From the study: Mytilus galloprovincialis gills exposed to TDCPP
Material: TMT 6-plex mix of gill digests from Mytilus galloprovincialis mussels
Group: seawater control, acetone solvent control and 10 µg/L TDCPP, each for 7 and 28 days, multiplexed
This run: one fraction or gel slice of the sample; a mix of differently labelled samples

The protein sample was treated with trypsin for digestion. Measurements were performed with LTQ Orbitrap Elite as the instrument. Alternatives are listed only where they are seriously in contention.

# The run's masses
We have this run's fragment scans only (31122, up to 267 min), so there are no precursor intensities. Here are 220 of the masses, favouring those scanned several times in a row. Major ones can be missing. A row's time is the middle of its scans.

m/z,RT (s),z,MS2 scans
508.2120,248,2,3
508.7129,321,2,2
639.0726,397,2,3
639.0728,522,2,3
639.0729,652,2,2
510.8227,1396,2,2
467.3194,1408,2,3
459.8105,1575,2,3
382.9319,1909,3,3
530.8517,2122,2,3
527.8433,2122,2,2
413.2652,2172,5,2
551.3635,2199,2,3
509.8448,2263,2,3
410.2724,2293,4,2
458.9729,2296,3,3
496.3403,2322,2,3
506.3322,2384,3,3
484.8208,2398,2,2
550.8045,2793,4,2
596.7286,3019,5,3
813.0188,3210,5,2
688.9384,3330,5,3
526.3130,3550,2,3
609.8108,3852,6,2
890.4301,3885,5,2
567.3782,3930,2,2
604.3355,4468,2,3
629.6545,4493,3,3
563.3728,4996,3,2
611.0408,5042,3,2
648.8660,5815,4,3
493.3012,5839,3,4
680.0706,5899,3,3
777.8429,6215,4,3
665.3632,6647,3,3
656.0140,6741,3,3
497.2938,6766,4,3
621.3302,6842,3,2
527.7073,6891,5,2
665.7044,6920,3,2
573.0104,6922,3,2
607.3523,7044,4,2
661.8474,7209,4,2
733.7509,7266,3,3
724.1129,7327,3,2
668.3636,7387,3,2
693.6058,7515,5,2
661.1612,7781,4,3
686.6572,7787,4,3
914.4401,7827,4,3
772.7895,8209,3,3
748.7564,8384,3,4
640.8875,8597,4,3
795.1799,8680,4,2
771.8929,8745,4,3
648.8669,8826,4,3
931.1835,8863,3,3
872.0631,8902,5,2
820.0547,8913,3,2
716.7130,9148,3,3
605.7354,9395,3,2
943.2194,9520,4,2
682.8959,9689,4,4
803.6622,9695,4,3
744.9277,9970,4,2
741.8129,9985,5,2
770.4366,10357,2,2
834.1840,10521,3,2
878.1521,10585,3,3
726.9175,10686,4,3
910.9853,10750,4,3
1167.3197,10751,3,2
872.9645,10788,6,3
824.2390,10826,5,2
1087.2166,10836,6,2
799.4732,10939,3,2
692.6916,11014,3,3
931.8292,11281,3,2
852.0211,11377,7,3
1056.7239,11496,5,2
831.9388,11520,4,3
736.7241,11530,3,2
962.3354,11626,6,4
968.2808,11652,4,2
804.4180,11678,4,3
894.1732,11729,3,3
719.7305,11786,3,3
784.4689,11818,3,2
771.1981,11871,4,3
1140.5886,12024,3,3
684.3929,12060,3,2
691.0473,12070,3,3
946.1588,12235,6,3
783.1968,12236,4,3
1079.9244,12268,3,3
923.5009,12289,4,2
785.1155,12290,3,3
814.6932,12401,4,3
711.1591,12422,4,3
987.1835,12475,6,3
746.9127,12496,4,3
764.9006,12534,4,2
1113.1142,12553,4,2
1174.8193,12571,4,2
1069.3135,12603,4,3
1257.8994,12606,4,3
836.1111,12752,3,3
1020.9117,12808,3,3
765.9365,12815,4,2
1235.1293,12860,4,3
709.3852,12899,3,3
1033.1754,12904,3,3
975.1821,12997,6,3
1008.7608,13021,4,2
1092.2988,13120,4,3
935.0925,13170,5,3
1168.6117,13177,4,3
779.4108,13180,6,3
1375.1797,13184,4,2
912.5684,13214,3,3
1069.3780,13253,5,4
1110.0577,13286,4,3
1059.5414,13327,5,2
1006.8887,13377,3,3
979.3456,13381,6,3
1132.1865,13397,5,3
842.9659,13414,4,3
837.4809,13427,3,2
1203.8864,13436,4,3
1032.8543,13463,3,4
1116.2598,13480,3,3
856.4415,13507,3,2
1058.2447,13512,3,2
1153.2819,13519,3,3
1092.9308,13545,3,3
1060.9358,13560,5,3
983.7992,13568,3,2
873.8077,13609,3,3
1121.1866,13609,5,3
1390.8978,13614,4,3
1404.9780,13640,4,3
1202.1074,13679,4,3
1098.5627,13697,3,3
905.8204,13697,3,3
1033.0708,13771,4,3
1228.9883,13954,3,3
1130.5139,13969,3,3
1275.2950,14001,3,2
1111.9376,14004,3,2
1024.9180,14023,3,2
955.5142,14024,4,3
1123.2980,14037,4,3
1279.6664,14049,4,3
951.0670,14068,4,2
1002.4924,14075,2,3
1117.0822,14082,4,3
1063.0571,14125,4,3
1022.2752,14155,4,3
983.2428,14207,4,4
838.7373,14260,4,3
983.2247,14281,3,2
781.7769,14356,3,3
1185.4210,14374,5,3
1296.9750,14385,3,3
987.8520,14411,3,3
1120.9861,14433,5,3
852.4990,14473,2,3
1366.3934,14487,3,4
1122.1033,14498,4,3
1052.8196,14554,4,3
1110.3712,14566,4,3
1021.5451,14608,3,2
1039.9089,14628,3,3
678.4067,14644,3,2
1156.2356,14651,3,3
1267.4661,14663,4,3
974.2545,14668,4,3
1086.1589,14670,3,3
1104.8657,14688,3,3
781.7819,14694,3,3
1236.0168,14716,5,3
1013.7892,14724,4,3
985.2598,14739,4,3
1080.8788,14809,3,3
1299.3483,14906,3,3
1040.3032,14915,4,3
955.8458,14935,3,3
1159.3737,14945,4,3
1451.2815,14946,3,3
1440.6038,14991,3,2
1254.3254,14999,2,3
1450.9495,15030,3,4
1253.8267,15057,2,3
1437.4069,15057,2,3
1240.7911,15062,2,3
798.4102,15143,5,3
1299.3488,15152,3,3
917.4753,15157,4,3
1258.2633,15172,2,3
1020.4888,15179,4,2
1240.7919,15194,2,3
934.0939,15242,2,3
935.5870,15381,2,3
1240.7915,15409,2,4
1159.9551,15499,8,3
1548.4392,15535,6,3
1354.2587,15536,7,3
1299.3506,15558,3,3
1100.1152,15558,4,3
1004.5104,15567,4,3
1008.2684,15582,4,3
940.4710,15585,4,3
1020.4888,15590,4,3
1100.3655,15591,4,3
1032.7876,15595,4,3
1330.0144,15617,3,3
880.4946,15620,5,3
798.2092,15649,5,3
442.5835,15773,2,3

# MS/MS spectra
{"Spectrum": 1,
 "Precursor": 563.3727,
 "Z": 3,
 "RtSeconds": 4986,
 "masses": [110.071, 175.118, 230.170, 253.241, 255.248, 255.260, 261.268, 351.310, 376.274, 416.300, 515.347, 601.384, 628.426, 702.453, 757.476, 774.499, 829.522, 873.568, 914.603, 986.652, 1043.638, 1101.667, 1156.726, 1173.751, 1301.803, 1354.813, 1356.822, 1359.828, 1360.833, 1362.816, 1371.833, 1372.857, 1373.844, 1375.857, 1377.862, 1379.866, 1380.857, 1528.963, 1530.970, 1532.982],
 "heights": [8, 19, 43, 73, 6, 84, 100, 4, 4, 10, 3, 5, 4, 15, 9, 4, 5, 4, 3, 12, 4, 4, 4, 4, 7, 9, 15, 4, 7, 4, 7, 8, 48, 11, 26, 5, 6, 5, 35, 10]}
Peak annotations: y(1) at 175.118 | cleaved tag at 230.170 | y(2)-NH3 at 515.347 | y(3)-NH3 at 628.426 | b(2) at 702.453 | y(4)-NH3 at 757.476 | y(4) at 774.499 | y(5) at 873.568 | b(4) at 914.603 | y(6) at 986.652 | b(5) at 1043.638 | y(7) at 1101.667 | b(6) at 1156.726
Top candidate: [+229.1629]-K[+229.1629]DIVELK[+229.1629]R
Probability correct: 90%
Alternatives: none found
From: Rootletin (MGAL_10B030738, A0A8B6DTX0)

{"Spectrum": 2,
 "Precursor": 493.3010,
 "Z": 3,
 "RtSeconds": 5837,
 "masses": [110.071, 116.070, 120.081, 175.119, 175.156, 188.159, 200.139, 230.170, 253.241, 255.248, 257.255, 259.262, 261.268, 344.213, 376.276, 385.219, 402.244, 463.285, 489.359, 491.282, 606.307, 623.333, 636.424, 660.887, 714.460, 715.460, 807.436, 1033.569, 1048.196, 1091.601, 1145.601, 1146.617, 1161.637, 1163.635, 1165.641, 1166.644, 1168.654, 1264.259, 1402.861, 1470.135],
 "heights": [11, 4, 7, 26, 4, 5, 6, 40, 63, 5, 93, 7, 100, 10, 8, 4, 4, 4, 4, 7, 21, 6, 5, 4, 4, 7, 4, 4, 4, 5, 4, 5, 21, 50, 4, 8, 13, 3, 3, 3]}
Peak annotations: Imm-F at 120.081 | y(1) at 175.119 | cleaved tag at 230.170 | b(1) at 344.213 | y(3)-NH3 at 385.219 | y(3) at 402.244 | a(2) at 463.285 | b(2) at 491.282 | b(3) at 606.307
Top candidate: [+229.1629]-NFDK[+229.1629]LNIR
Probability correct: 90%
Alternatives: none found
From: Dyskerin-like domain-containing protein (MGAL_10B092275A, A0A8B6CMR2)

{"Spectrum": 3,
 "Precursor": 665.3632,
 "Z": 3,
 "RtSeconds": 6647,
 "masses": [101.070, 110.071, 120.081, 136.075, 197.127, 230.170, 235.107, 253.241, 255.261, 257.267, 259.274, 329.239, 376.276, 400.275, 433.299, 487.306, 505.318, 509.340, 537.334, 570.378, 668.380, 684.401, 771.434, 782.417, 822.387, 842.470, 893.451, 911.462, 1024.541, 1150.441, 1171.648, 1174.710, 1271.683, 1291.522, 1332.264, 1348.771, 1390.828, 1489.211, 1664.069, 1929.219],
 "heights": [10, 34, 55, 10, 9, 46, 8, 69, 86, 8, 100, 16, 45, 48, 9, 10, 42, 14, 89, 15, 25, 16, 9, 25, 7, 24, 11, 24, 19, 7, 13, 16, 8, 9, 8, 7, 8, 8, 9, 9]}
Peak annotations: Imm-Q at 101.070 | Imm-H at 110.071 | Imm-F at 120.081 | Imm-Y at 136.075 | cleaved tag at 230.170 | internal FS at 235.107 | b(1) at 329.239 | y(1) at 376.276 | b(2) at 400.275 | y(2)-H2O at 487.306 | y(2) at 505.318 | a(3) at 509.340 | b(3) at 537.334 | y(3) at 668.380 | b(4) at 684.401 | b(5) at 771.434 | y(4) at 782.417 | b(6) at 842.470 | y(5)-H2O at 893.451 | y(5) at 911.462 | y(6) at 1024.541
Top candidate: [+229.1629]-VAHFSAQLENYEK[+229.1629]
Probability correct: 99%
Alternatives: none found
From: Alpha-soluble NSF attachment protein (MGAL_10B080454, A0A8B6BFS9)

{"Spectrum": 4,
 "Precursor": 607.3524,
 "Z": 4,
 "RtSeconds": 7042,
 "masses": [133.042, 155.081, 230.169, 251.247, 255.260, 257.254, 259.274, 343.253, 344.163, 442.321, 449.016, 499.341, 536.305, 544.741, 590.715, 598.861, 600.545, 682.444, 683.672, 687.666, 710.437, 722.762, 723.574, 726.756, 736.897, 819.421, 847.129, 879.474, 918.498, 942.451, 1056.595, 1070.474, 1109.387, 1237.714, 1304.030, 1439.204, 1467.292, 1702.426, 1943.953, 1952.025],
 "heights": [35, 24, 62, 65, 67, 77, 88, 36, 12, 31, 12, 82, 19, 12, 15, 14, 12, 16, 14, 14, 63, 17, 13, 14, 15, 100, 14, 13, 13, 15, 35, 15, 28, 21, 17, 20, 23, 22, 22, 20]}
Peak annotations: Imm-C(cam) at 133.042 | cleaved tag at 230.169 | b(1) at 343.253 | b(2) at 442.321 | b(3) at 499.341 | y(2) at 536.305 | a(5) at 682.444 | b(5) at 710.437 | y(5) at 819.421
Top candidate: [+229.1629]-LVGPNC[+57.0215]PGIIK[+229.1629]PGEC[+57.0215]K[+229.1629]
Probability correct: 90%
Alternatives: none found
From: Succinate--CoA ligase [ADP/GDP-forming] subunit alpha, mitochondrial (MGAL_10B010943, A0A8B6FPV0)

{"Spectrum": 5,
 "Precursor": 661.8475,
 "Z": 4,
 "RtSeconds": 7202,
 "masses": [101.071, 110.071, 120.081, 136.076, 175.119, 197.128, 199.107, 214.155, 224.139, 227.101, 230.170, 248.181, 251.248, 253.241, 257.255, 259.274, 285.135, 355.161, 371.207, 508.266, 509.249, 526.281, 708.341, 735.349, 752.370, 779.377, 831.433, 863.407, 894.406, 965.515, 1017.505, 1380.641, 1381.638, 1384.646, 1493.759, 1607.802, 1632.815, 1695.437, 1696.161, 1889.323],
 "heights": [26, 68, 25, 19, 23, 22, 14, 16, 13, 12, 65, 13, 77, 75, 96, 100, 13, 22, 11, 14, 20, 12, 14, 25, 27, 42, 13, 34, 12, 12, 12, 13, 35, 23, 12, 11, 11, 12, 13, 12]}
Peak annotations: a(1) at 101.071 | Imm-H at 110.071 | Imm-F at 120.081 | Imm-Y at 136.076 | y(1) at 175.119 | a(2) at 214.155 | b(2)-H2O at 224.139 | cleaved tag at 230.170 | internal PEQ at 355.161 | b(3)-H2O at 371.207 | b(4)-H2O at 508.266 | b(4)-NH3 at 509.249 | b(4) at 526.281 | y(6) at 708.341 | b(6)-NH3 at 735.349 | b(6) at 752.370 | y(7) at 779.377 | b(7)-NH3 at 863.407 | y(8) at 894.406
Top candidate: QLFHPEQLITGK[+229.1629]EDAANNYAR
Probability correct: 90%
Alternatives: none found
From: Tubulin alpha chain (MGAL_10B003789, A0A8B6G8A7)

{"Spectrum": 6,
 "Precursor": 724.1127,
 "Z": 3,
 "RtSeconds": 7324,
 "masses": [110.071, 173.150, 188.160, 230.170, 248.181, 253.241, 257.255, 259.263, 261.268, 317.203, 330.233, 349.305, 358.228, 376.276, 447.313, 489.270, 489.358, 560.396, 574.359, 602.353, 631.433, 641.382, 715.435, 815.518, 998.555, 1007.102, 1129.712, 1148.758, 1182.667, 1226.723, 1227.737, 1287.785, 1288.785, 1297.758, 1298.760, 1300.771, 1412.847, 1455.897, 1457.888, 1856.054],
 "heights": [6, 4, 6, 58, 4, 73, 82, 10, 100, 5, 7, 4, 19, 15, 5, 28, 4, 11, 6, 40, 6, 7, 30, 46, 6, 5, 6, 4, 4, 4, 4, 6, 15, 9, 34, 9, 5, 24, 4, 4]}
Peak annotations: cleaved tag at 230.170 | a(1) at 330.233 | b(1) at 358.228 | y(1) at 376.276 | y(2) at 447.313 | b(2) at 489.270 | y(3) at 560.396 | a(3) at 574.359 | b(3) at 602.353 | y(4) at 631.433 | internal PGEK[+229.1629] at 641.382 | b(4) at 715.435 | y(6) at 815.518 | b(7) at 998.555 | y(10) at 1455.897
Top candidate: [+229.1629]-QMILPGEK[+229.1629]PSALAK[+229.1629]
Probability correct: 99%
Alternatives: none found
From: AP-3 complex subunit beta (MGAL_10B084364, A0A8B6DV25)

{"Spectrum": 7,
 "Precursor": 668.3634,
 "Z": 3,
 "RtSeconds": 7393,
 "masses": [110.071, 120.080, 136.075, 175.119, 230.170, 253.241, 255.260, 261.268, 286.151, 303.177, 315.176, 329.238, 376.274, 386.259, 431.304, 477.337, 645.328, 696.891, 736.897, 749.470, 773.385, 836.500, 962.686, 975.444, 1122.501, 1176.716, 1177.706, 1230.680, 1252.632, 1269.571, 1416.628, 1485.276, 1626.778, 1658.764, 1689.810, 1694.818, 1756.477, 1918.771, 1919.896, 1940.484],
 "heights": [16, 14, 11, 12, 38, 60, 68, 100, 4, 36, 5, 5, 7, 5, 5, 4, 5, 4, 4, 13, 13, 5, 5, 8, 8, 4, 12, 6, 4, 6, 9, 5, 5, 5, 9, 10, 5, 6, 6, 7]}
Peak annotations: Imm-F at 120.080 | y(1) at 175.119 | cleaved tag at 230.170 | y(2)-NH3 at 286.151 | y(2) at 303.177 | y(5) at 645.328 | b(8)^2 at 736.897 | y(6) at 773.385 | y(8) at 975.444 | y(9) at 1122.501 | b(6) at 1230.680 | y(10) at 1269.571 | y(11) at 1416.628
Top candidate: [+229.1629]-K[+229.1629]FFFSDQNIDQR
Probability correct: 99%
Alternatives: none found
From: Talin (MGAL_10B081162, A0A8B6F0P5)

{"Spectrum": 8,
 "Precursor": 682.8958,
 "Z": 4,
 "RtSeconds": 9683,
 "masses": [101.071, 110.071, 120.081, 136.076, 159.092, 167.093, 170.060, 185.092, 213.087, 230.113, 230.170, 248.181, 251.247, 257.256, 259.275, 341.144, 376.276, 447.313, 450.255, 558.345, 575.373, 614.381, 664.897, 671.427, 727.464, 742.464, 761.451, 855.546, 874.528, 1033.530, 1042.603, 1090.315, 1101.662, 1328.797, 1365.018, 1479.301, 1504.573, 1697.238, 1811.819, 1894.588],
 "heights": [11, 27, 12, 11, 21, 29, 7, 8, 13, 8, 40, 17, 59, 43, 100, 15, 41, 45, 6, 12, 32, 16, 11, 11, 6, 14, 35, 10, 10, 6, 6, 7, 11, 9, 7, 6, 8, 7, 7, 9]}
Peak annotations: Imm-Q at 101.071 | Imm-W at 159.092 | cleaved tag at 230.170 | internal PDQ at 341.144 | y(1) at 376.276 | y(2) at 447.313 | y(3)-NH3 at 558.345 | y(3) at 575.373 | b(9)^2 at 664.897 | y(4) at 761.451 | y(5) at 874.528 | b(7) at 1101.662 | b(9) at 1328.797
Top candidate: [+229.1629]-K[+229.1629]GDTLGALNVSPDQLWQAK[+229.1629]
Probability correct: 90%
Alternatives: none found
From: Uncharacterized protein (MGAL_10B058650, A0A8B6FVL8)

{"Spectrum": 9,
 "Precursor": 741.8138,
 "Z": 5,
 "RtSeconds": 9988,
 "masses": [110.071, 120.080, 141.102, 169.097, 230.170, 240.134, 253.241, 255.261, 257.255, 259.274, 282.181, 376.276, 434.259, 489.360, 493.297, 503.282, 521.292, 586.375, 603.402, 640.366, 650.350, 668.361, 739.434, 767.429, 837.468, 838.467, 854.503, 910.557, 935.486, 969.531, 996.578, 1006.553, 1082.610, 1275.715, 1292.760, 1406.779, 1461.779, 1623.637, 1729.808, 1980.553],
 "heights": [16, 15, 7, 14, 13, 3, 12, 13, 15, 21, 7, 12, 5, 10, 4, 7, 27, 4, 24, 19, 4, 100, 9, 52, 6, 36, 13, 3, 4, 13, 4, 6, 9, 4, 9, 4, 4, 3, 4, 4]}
Peak annotations: Imm-H at 110.071 | Imm-F at 120.080 | internal AP-CO at 141.102 | internal AP at 169.097 | cleaved tag at 230.170 | internal APA at 240.134 | internal PAL at 282.181 | y(1) at 376.276 | b(2) at 434.259 | y(2) at 489.360 | a(3) at 493.297 | b(3)-H2O at 503.282 | b(3) at 521.292 | y(3)-NH3 at 586.375 | y(3) at 603.402 | a(4) at 640.366 | b(4)-H2O at 650.350 | b(4) at 668.361 | a(5) at 739.434 | b(5) at 767.429 | b(6) at 838.467 | y(5) at 854.503 | y(6) at 969.531 | y(13)^2 at 996.578 | b(8) at 1006.553 | y(7) at 1082.610 | y(9)-NH3 at 1275.715 | y(9) at 1292.760
Top candidate: [+229.1629]-GFSFVAPALLDDNHEVK[+229.1629]NPLLDNHNLK[+229.1629]
Probability correct: 99%
Alternatives: none found
From: Ribosomal protein S6 kinase (MGAL_10B027742, A0A8B6C8G8)

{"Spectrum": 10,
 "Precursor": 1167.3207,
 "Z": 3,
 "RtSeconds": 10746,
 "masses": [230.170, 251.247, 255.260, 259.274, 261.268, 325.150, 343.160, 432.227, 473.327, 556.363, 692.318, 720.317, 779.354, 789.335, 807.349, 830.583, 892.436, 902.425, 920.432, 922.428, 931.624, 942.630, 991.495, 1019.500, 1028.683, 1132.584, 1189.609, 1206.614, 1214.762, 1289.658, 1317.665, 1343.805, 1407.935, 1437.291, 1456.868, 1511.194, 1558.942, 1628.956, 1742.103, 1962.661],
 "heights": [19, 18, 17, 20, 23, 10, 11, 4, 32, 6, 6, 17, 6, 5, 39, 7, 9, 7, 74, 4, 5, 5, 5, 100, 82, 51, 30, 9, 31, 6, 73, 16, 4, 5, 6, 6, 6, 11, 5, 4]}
Peak annotations: cleaved tag at 230.170 | internal PTGS at 343.160 | b(2) at 432.227 | y(2) at 473.327 | internal PTK[+229.1629] at 556.363 | a(4) at 692.318 | b(4) at 720.317 | a(5) at 779.354 | b(5)-H2O at 789.335 | b(5) at 807.349 | y(3) at 830.583 | a(6) at 892.436 | b(6)-H2O at 902.425 | b(6) at 920.432 | y(4) at 931.624 | b(7) at 1019.500 | y(5) at 1028.683 | b(8) at 1132.584 | b(9) at 1189.609 | y(6) at 1214.762 | b(10) at 1317.665 | y(7) at 1343.805
Top candidate: [+229.1629]-SDC[+57.0215]QSIVIGQPTGSLVATLEWPTK[+229.1629]PK[+229.1629]
Probability correct: 99%
Alternatives: none found
From: Dynein heavy chain, axonemal (MGAL_10B063050, A0A8B6DPS1)

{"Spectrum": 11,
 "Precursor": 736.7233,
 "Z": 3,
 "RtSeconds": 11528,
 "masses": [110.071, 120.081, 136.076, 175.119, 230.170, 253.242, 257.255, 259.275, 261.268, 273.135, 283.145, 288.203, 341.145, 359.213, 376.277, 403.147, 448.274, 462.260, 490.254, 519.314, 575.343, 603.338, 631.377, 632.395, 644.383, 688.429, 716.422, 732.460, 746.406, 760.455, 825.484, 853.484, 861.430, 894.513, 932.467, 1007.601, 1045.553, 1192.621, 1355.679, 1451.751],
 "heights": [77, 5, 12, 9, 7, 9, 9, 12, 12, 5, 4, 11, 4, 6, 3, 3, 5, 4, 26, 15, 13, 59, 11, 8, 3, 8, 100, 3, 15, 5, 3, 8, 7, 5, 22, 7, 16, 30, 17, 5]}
Peak annotations: Imm-H at 110.071 | Imm-F at 120.081 | Imm-Y at 136.076 | y(1) at 175.119 | cleaved tag at 230.170 | y(2) at 288.203 | b(1) at 359.213 | internal ADDT at 403.147 | a(2) at 462.260 | b(2) at 490.254 | a(3) at 575.343 | b(3) at 603.338 | y(5) at 631.377 | a(4) at 688.429 | b(4) at 716.422 | y(6) at 746.406 | a(5) at 825.484 | b(5) at 853.484 | y(7) at 861.430 | y(8) at 932.467 | y(9) at 1045.553 | y(10) at 1192.621 | y(11) at 1355.679
Top candidate: [+229.1629]-EMILHYFLADDTIEIR
Probability correct: 99%
Alternatives: none found
From: EF-hand domain-containing family member C2 (MGAL_10B086786, A0A8B6FB46)

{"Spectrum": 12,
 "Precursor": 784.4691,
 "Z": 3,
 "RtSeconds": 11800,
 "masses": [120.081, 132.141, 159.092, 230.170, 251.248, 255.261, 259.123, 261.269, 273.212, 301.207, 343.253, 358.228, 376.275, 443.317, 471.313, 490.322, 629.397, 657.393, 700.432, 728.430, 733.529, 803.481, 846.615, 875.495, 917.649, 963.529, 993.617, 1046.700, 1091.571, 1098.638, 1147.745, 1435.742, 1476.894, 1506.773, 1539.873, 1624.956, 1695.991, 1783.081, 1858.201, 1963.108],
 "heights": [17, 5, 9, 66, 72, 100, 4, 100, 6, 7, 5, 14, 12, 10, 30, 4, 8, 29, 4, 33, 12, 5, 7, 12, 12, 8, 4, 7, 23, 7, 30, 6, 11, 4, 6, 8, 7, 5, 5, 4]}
Peak annotations: Imm-F at 120.081 | Imm-W at 159.092 | cleaved tag at 230.170 | a(1) at 273.212 | b(1) at 301.207 | b(2) at 358.228 | y(1) at 376.275 | a(3) at 443.317 | b(3) at 471.313 | a(4) at 629.397 | b(4) at 657.393 | a(5) at 700.432 | b(5) at 728.430 | y(2) at 733.529 | y(10)-H2O^2 at 803.481 | y(3) at 846.615 | b(6) at 875.495 | y(4) at 917.649 | y(5) at 1046.700 | b(8) at 1091.571 | y(6) at 1147.745 | y(9) at 1476.894
Top candidate: [+229.1629]-AGLWAFSEITEAIK[+229.1629]K[+229.1629]
Probability correct: 99%
Alternatives: none found
From: EF-hand domain-containing protein (MGAL_10B074860, A0A8B6GHU1)

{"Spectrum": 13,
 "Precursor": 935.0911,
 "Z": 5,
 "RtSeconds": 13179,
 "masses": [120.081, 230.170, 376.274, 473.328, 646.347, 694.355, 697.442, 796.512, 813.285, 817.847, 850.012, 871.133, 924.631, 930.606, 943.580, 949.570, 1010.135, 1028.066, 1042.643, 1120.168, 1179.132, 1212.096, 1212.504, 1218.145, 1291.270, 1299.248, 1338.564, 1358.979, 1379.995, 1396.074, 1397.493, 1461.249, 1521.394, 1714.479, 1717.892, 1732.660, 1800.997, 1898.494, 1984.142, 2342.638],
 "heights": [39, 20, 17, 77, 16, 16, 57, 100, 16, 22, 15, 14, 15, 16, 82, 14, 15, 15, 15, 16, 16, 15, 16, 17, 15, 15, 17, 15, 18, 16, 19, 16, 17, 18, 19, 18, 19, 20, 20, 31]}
Peak annotations: Imm-F at 120.081 | cleaved tag at 230.170 | y(1) at 376.274 | y(2) at 473.328 | b(5) at 697.442 | b(6) at 796.512 | b(7) at 943.580 | y(6) at 949.570 | b(8) at 1042.643 | y(12) at 1717.892
Top candidate: [+229.1629]-SLGPLVFVFTGSGNVSQGAQQVFQEFPHEYIEPEHLPK[+229.1629]
Probability correct: 60%
Alternatives: none found
From: Alpha-aminoadipic semialdehyde synthase (MGAL_10B066586, A0A8B6BGG4), if the peptide is right

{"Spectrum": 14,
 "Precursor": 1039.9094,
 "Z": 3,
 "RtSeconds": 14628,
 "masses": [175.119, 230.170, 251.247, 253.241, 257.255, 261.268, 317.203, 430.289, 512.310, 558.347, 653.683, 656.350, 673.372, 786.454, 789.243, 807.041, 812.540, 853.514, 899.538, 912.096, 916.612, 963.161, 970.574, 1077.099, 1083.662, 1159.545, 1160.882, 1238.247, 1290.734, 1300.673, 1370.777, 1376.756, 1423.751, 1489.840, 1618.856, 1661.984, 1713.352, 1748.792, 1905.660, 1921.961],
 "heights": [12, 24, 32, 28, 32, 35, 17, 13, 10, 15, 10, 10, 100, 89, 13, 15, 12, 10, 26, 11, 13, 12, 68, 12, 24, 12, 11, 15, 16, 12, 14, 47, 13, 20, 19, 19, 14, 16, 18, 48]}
Peak annotations: y(1) at 175.119 | cleaved tag at 230.170 | b(1) at 317.203 | b(2) at 430.289 | b(3) at 558.347 | b(4)-NH3 at 656.350 | b(4) at 673.372 | b(5) at 786.454 | b(6) at 899.538 | y(6) at 916.612 | b(7) at 970.574 | b(8) at 1083.662 | y(10) at 1376.756 | y(11) at 1489.840 | y(15) at 1921.961
Top candidate: [+229.1629]-SLQDIIAILGMDELSEEDK[+229.1629]LTVAR
Probability correct: 99%
Alternatives: none found
From: ATP synthase subunit beta (MGAL_10B034457, A0A8B6H7T7)

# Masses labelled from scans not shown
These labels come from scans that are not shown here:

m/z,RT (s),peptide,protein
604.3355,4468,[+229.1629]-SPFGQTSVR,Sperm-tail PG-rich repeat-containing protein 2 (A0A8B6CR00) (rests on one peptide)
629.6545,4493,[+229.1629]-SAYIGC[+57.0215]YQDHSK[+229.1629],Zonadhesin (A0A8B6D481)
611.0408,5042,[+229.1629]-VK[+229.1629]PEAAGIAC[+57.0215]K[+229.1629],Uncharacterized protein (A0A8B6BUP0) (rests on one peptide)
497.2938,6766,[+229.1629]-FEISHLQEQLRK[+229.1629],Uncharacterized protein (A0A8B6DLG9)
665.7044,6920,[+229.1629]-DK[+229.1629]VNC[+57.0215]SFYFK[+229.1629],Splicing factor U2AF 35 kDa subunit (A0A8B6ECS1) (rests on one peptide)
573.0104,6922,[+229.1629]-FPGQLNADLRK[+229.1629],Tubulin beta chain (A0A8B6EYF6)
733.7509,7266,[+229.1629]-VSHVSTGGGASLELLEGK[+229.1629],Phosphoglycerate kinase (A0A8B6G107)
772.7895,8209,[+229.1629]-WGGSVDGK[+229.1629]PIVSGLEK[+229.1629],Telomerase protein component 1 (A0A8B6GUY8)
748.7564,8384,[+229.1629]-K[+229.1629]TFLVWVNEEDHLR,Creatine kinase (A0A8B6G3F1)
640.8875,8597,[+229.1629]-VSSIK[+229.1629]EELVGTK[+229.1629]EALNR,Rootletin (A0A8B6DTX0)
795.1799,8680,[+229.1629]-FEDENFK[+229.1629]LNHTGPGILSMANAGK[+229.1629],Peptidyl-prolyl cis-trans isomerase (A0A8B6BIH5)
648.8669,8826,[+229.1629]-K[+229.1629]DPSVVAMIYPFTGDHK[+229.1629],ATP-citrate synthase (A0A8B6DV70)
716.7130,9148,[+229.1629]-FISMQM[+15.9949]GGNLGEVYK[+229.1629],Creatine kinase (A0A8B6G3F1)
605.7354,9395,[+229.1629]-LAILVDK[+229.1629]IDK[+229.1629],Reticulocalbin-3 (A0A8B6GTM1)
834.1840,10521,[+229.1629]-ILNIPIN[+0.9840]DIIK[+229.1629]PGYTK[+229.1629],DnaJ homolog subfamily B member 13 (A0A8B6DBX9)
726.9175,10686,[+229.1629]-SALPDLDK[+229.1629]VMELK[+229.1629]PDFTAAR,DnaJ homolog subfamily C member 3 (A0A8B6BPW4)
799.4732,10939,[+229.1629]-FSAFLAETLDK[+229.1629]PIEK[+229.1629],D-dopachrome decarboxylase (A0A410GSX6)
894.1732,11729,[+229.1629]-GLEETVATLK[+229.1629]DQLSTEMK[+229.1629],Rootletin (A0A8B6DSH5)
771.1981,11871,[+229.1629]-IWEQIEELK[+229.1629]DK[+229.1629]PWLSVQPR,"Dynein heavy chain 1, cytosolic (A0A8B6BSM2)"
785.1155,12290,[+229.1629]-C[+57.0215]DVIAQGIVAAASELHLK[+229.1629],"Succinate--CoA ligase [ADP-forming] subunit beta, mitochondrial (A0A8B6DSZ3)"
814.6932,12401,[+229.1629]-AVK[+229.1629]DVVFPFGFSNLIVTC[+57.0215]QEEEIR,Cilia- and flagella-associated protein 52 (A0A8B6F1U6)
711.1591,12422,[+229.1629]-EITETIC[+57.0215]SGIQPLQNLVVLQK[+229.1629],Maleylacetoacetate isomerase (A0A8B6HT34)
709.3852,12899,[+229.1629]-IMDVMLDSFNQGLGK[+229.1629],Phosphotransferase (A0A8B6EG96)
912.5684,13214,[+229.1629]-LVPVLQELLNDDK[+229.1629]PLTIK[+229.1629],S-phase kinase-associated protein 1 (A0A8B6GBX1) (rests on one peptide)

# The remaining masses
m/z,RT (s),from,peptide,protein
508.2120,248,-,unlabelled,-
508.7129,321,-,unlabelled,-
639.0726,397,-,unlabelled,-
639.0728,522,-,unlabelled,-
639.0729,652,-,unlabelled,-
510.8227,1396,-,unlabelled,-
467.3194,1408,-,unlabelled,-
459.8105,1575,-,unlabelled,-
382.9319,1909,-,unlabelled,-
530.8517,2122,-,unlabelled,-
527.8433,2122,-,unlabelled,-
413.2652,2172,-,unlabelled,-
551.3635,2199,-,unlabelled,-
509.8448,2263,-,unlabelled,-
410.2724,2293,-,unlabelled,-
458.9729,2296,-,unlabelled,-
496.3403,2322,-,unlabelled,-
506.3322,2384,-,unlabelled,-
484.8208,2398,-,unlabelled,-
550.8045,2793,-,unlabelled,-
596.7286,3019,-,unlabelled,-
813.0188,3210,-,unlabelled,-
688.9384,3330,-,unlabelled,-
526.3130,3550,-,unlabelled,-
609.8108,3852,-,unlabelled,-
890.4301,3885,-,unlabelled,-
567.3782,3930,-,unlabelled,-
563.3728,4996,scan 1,[+229.1629]-K[+229.1629]DIVELK[+229.1629]R,Rootletin (A0A8B6DTX0)
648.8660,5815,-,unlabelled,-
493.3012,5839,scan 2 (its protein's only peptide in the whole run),[+229.1629]-NFDK[+229.1629]LNIR,Dyskerin-like domain-containing protein (A0A8B6CMR2) (rests on one peptide)
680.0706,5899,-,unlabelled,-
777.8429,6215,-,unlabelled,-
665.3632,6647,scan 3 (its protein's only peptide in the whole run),[+229.1629]-VAHFSAQLENYEK[+229.1629],Alpha-soluble NSF attachment protein (A0A8B6BFS9) (rests on one peptide)
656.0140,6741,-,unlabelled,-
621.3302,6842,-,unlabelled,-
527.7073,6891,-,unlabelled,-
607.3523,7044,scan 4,[+229.1629]-LVGPNC[+57.0215]PGIIK[+229.1629]PGEC[+57.0215]K[+229.1629],"Succinate--CoA ligase [ADP/GDP-forming] subunit alpha, mitochondrial (A0A8B6FPV0)"
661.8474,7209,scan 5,QLFHPEQLITGK[+229.1629]EDAANNYAR,Tubulin alpha chain (A0A8B6G8A7)
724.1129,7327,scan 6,[+229.1629]-QMILPGEK[+229.1629]PSALAK[+229.1629],AP-3 complex subunit beta (A0A8B6DV25)
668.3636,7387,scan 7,[+229.1629]-K[+229.1629]FFFSDQNIDQR,Talin (A0A8B6F0P5)
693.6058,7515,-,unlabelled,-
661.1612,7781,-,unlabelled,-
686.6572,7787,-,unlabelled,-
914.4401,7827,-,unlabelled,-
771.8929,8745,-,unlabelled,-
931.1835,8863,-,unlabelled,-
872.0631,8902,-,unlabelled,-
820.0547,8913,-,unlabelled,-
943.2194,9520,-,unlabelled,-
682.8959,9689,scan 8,[+229.1629]-K[+229.1629]GDTLGALNVSPDQLWQAK[+229.1629],Uncharacterized protein (A0A8B6FVL8)
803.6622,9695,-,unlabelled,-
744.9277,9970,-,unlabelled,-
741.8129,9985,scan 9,[+229.1629]-GFSFVAPALLDDNHEVK[+229.1629]NPLLDNHNLK[+229.1629],Ribosomal protein S6 kinase (A0A8B6C8G8)
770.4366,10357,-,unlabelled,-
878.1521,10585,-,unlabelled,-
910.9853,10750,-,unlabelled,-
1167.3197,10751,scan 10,[+229.1629]-SDC[+57.0215]QSIVIGQPTGSLVATLEWPTK[+229.1629]PK[+229.1629],"Dynein heavy chain, axonemal (A0A8B6DPS1)"
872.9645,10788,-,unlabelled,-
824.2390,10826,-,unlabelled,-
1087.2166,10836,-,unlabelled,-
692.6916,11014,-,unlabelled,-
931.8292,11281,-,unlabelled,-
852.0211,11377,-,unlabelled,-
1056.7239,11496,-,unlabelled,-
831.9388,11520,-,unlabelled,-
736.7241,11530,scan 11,[+229.1629]-EMILHYFLADDTIEIR,EF-hand domain-containing family member C2 (A0A8B6FB46)
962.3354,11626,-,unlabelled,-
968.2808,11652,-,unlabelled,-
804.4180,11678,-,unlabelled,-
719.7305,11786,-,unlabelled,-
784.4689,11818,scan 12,[+229.1629]-AGLWAFSEITEAIK[+229.1629]K[+229.1629],EF-hand domain-containing protein (A0A8B6GHU1)
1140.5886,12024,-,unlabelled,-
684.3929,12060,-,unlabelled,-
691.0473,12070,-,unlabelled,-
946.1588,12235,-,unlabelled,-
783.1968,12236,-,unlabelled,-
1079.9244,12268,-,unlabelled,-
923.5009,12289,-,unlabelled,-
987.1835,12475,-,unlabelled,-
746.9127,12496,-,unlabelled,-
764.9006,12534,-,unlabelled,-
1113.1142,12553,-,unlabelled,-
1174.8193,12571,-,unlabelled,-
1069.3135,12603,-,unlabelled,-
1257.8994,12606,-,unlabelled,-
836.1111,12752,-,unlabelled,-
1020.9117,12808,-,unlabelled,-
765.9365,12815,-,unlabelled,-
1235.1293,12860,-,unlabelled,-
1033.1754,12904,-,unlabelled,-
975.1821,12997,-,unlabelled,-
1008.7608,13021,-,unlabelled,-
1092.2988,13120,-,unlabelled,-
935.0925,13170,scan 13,[+229.1629]-SLGPLVFVFTGSGNVSQGAQQVFQEFPHEYIEPEHLPK[+229.1629] (uncertain),"Alpha-aminoadipic semialdehyde synthase (A0A8B6BGG4), if the peptide is right"
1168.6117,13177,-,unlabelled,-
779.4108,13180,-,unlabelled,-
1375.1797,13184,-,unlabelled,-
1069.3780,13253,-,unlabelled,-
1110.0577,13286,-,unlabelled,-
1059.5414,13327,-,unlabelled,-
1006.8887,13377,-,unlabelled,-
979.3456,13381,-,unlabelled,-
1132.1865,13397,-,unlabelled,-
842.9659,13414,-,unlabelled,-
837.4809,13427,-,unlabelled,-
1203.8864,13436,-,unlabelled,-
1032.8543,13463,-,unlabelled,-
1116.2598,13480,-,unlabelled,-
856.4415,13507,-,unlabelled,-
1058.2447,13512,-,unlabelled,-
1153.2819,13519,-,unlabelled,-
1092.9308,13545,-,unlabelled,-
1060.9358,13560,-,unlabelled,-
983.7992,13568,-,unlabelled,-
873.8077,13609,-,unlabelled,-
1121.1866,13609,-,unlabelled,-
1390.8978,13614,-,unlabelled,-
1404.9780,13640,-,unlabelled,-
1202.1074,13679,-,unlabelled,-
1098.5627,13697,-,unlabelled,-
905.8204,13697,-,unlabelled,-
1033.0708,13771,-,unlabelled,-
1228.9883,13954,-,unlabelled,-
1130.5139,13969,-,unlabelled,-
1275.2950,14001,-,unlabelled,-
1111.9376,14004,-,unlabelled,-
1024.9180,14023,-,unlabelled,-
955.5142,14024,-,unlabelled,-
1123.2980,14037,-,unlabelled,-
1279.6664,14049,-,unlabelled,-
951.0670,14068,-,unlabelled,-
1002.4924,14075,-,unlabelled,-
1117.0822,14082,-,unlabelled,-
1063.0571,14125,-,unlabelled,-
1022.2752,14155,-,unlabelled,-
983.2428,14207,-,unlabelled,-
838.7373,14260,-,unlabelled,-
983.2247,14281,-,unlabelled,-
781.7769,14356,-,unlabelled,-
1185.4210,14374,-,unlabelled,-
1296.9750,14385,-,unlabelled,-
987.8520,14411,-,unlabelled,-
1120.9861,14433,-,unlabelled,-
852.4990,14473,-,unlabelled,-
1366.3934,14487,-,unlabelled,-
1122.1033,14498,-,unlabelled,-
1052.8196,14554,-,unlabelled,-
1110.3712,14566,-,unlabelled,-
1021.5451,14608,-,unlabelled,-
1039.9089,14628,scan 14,[+229.1629]-SLQDIIAILGMDELSEEDK[+229.1629]LTVAR,ATP synthase subunit beta (A0A8B6H7T7)
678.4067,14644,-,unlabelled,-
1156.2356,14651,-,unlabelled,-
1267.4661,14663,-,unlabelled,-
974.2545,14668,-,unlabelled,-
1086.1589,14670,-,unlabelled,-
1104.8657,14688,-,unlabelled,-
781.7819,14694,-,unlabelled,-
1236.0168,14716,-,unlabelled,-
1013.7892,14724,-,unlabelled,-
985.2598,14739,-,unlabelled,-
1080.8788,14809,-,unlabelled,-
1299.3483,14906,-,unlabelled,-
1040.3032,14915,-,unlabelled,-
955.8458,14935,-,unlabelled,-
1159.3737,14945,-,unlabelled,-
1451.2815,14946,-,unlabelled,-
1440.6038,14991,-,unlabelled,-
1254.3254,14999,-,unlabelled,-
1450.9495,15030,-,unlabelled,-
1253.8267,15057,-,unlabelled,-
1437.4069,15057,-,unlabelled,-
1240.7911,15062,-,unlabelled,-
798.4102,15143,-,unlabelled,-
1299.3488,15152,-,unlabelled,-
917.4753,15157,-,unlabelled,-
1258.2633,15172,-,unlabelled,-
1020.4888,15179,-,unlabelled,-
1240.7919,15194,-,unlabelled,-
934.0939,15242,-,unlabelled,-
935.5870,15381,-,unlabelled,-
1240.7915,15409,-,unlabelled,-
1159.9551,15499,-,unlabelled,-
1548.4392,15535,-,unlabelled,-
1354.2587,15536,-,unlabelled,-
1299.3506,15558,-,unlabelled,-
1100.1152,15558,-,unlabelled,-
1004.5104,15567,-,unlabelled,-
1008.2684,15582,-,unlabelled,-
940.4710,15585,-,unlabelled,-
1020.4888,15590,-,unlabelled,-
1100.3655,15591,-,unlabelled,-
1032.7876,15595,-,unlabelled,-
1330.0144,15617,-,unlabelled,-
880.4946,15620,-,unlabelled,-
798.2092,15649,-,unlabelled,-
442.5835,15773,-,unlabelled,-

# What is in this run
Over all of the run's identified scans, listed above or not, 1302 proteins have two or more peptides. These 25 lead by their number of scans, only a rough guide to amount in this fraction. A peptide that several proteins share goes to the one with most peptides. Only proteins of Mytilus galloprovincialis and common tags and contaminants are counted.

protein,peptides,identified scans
"Actin (MGAL_10B092169A, A0A8B6GYR0)",41,118
"Tubulin alpha chain (MGAL_10B003789, A0A8B6G8A7)",36,101
"Tubulin beta chain (MGAL_10B065237, A0A8B6EYF6)",32,77
"Dynein heavy chain, axonemal (MGAL_10B063050, A0A8B6DPS1)",37,48
"Histone H2B (H2B, Q6WV89)",12,44
"Collagen, type VI, alpha (MGAL_10B022863, A0A8B6H779)",31,41
"Creatine kinase (MGAL_10B039074, A0A8B6G3F1)",20,39
"Calponin-homology (CH) domain-containing protein (MGAL_10B092334B, A0A8B6CDM1)",31,35
"Dynein heavy chain, axonemal (MGAL_10B085544, A0A8B6FT09)",28,31
"Major vault protein (MGAL_10B062589, A0A8B6C847)",22,30
"Tektin (MGAL_10B037938, A0A8B6HQ37)",20,30
"Uncharacterized protein (MGAL_10B077567, A0A8B6HIV7)",17,30
"Peptidyl-prolyl cis-trans isomerase (MGAL_10B026660, A0A8B6BIH5)",16,30
"phosphoenolpyruvate carboxykinase (GTP) (MGAL_10B018446, A0A8B6CG53)",24,29
"Rootletin (MGAL_10B030738, A0A8B6DTX0)",21,29
"Histone H2A (MGAL_10B000810, A0A8B6F4A1)",12,29
"Heat shock 70kDa protein 1/8 (MGAL_10B072421, A0A8B6E734)",18,28
"Uncharacterized protein (MGAL_10B067132, A0A8B6CJ24)",18,26
"Cofilin (MGAL_10B014486, A0A8B6CVU1)",6,26
"Elongation factor 1-alpha (EF1-alpha, Q6BD10)",18,25
"ATP synthase subunit beta (MGAL_10B034457, A0A8B6H7T7)",16,25
"Protein disulfide-isomerase (MGAL_10B011470, A0A8B6EJ02)",12,25
"SCO-spondin (MGAL_10B040589, A0A8B6DPQ0)",21,24
"Tektin (MGAL_10B026084, A0A8B6GHQ1)",19,24
"Spectrin alpha (MGAL_10B045158, A0A8B6D810)",19,23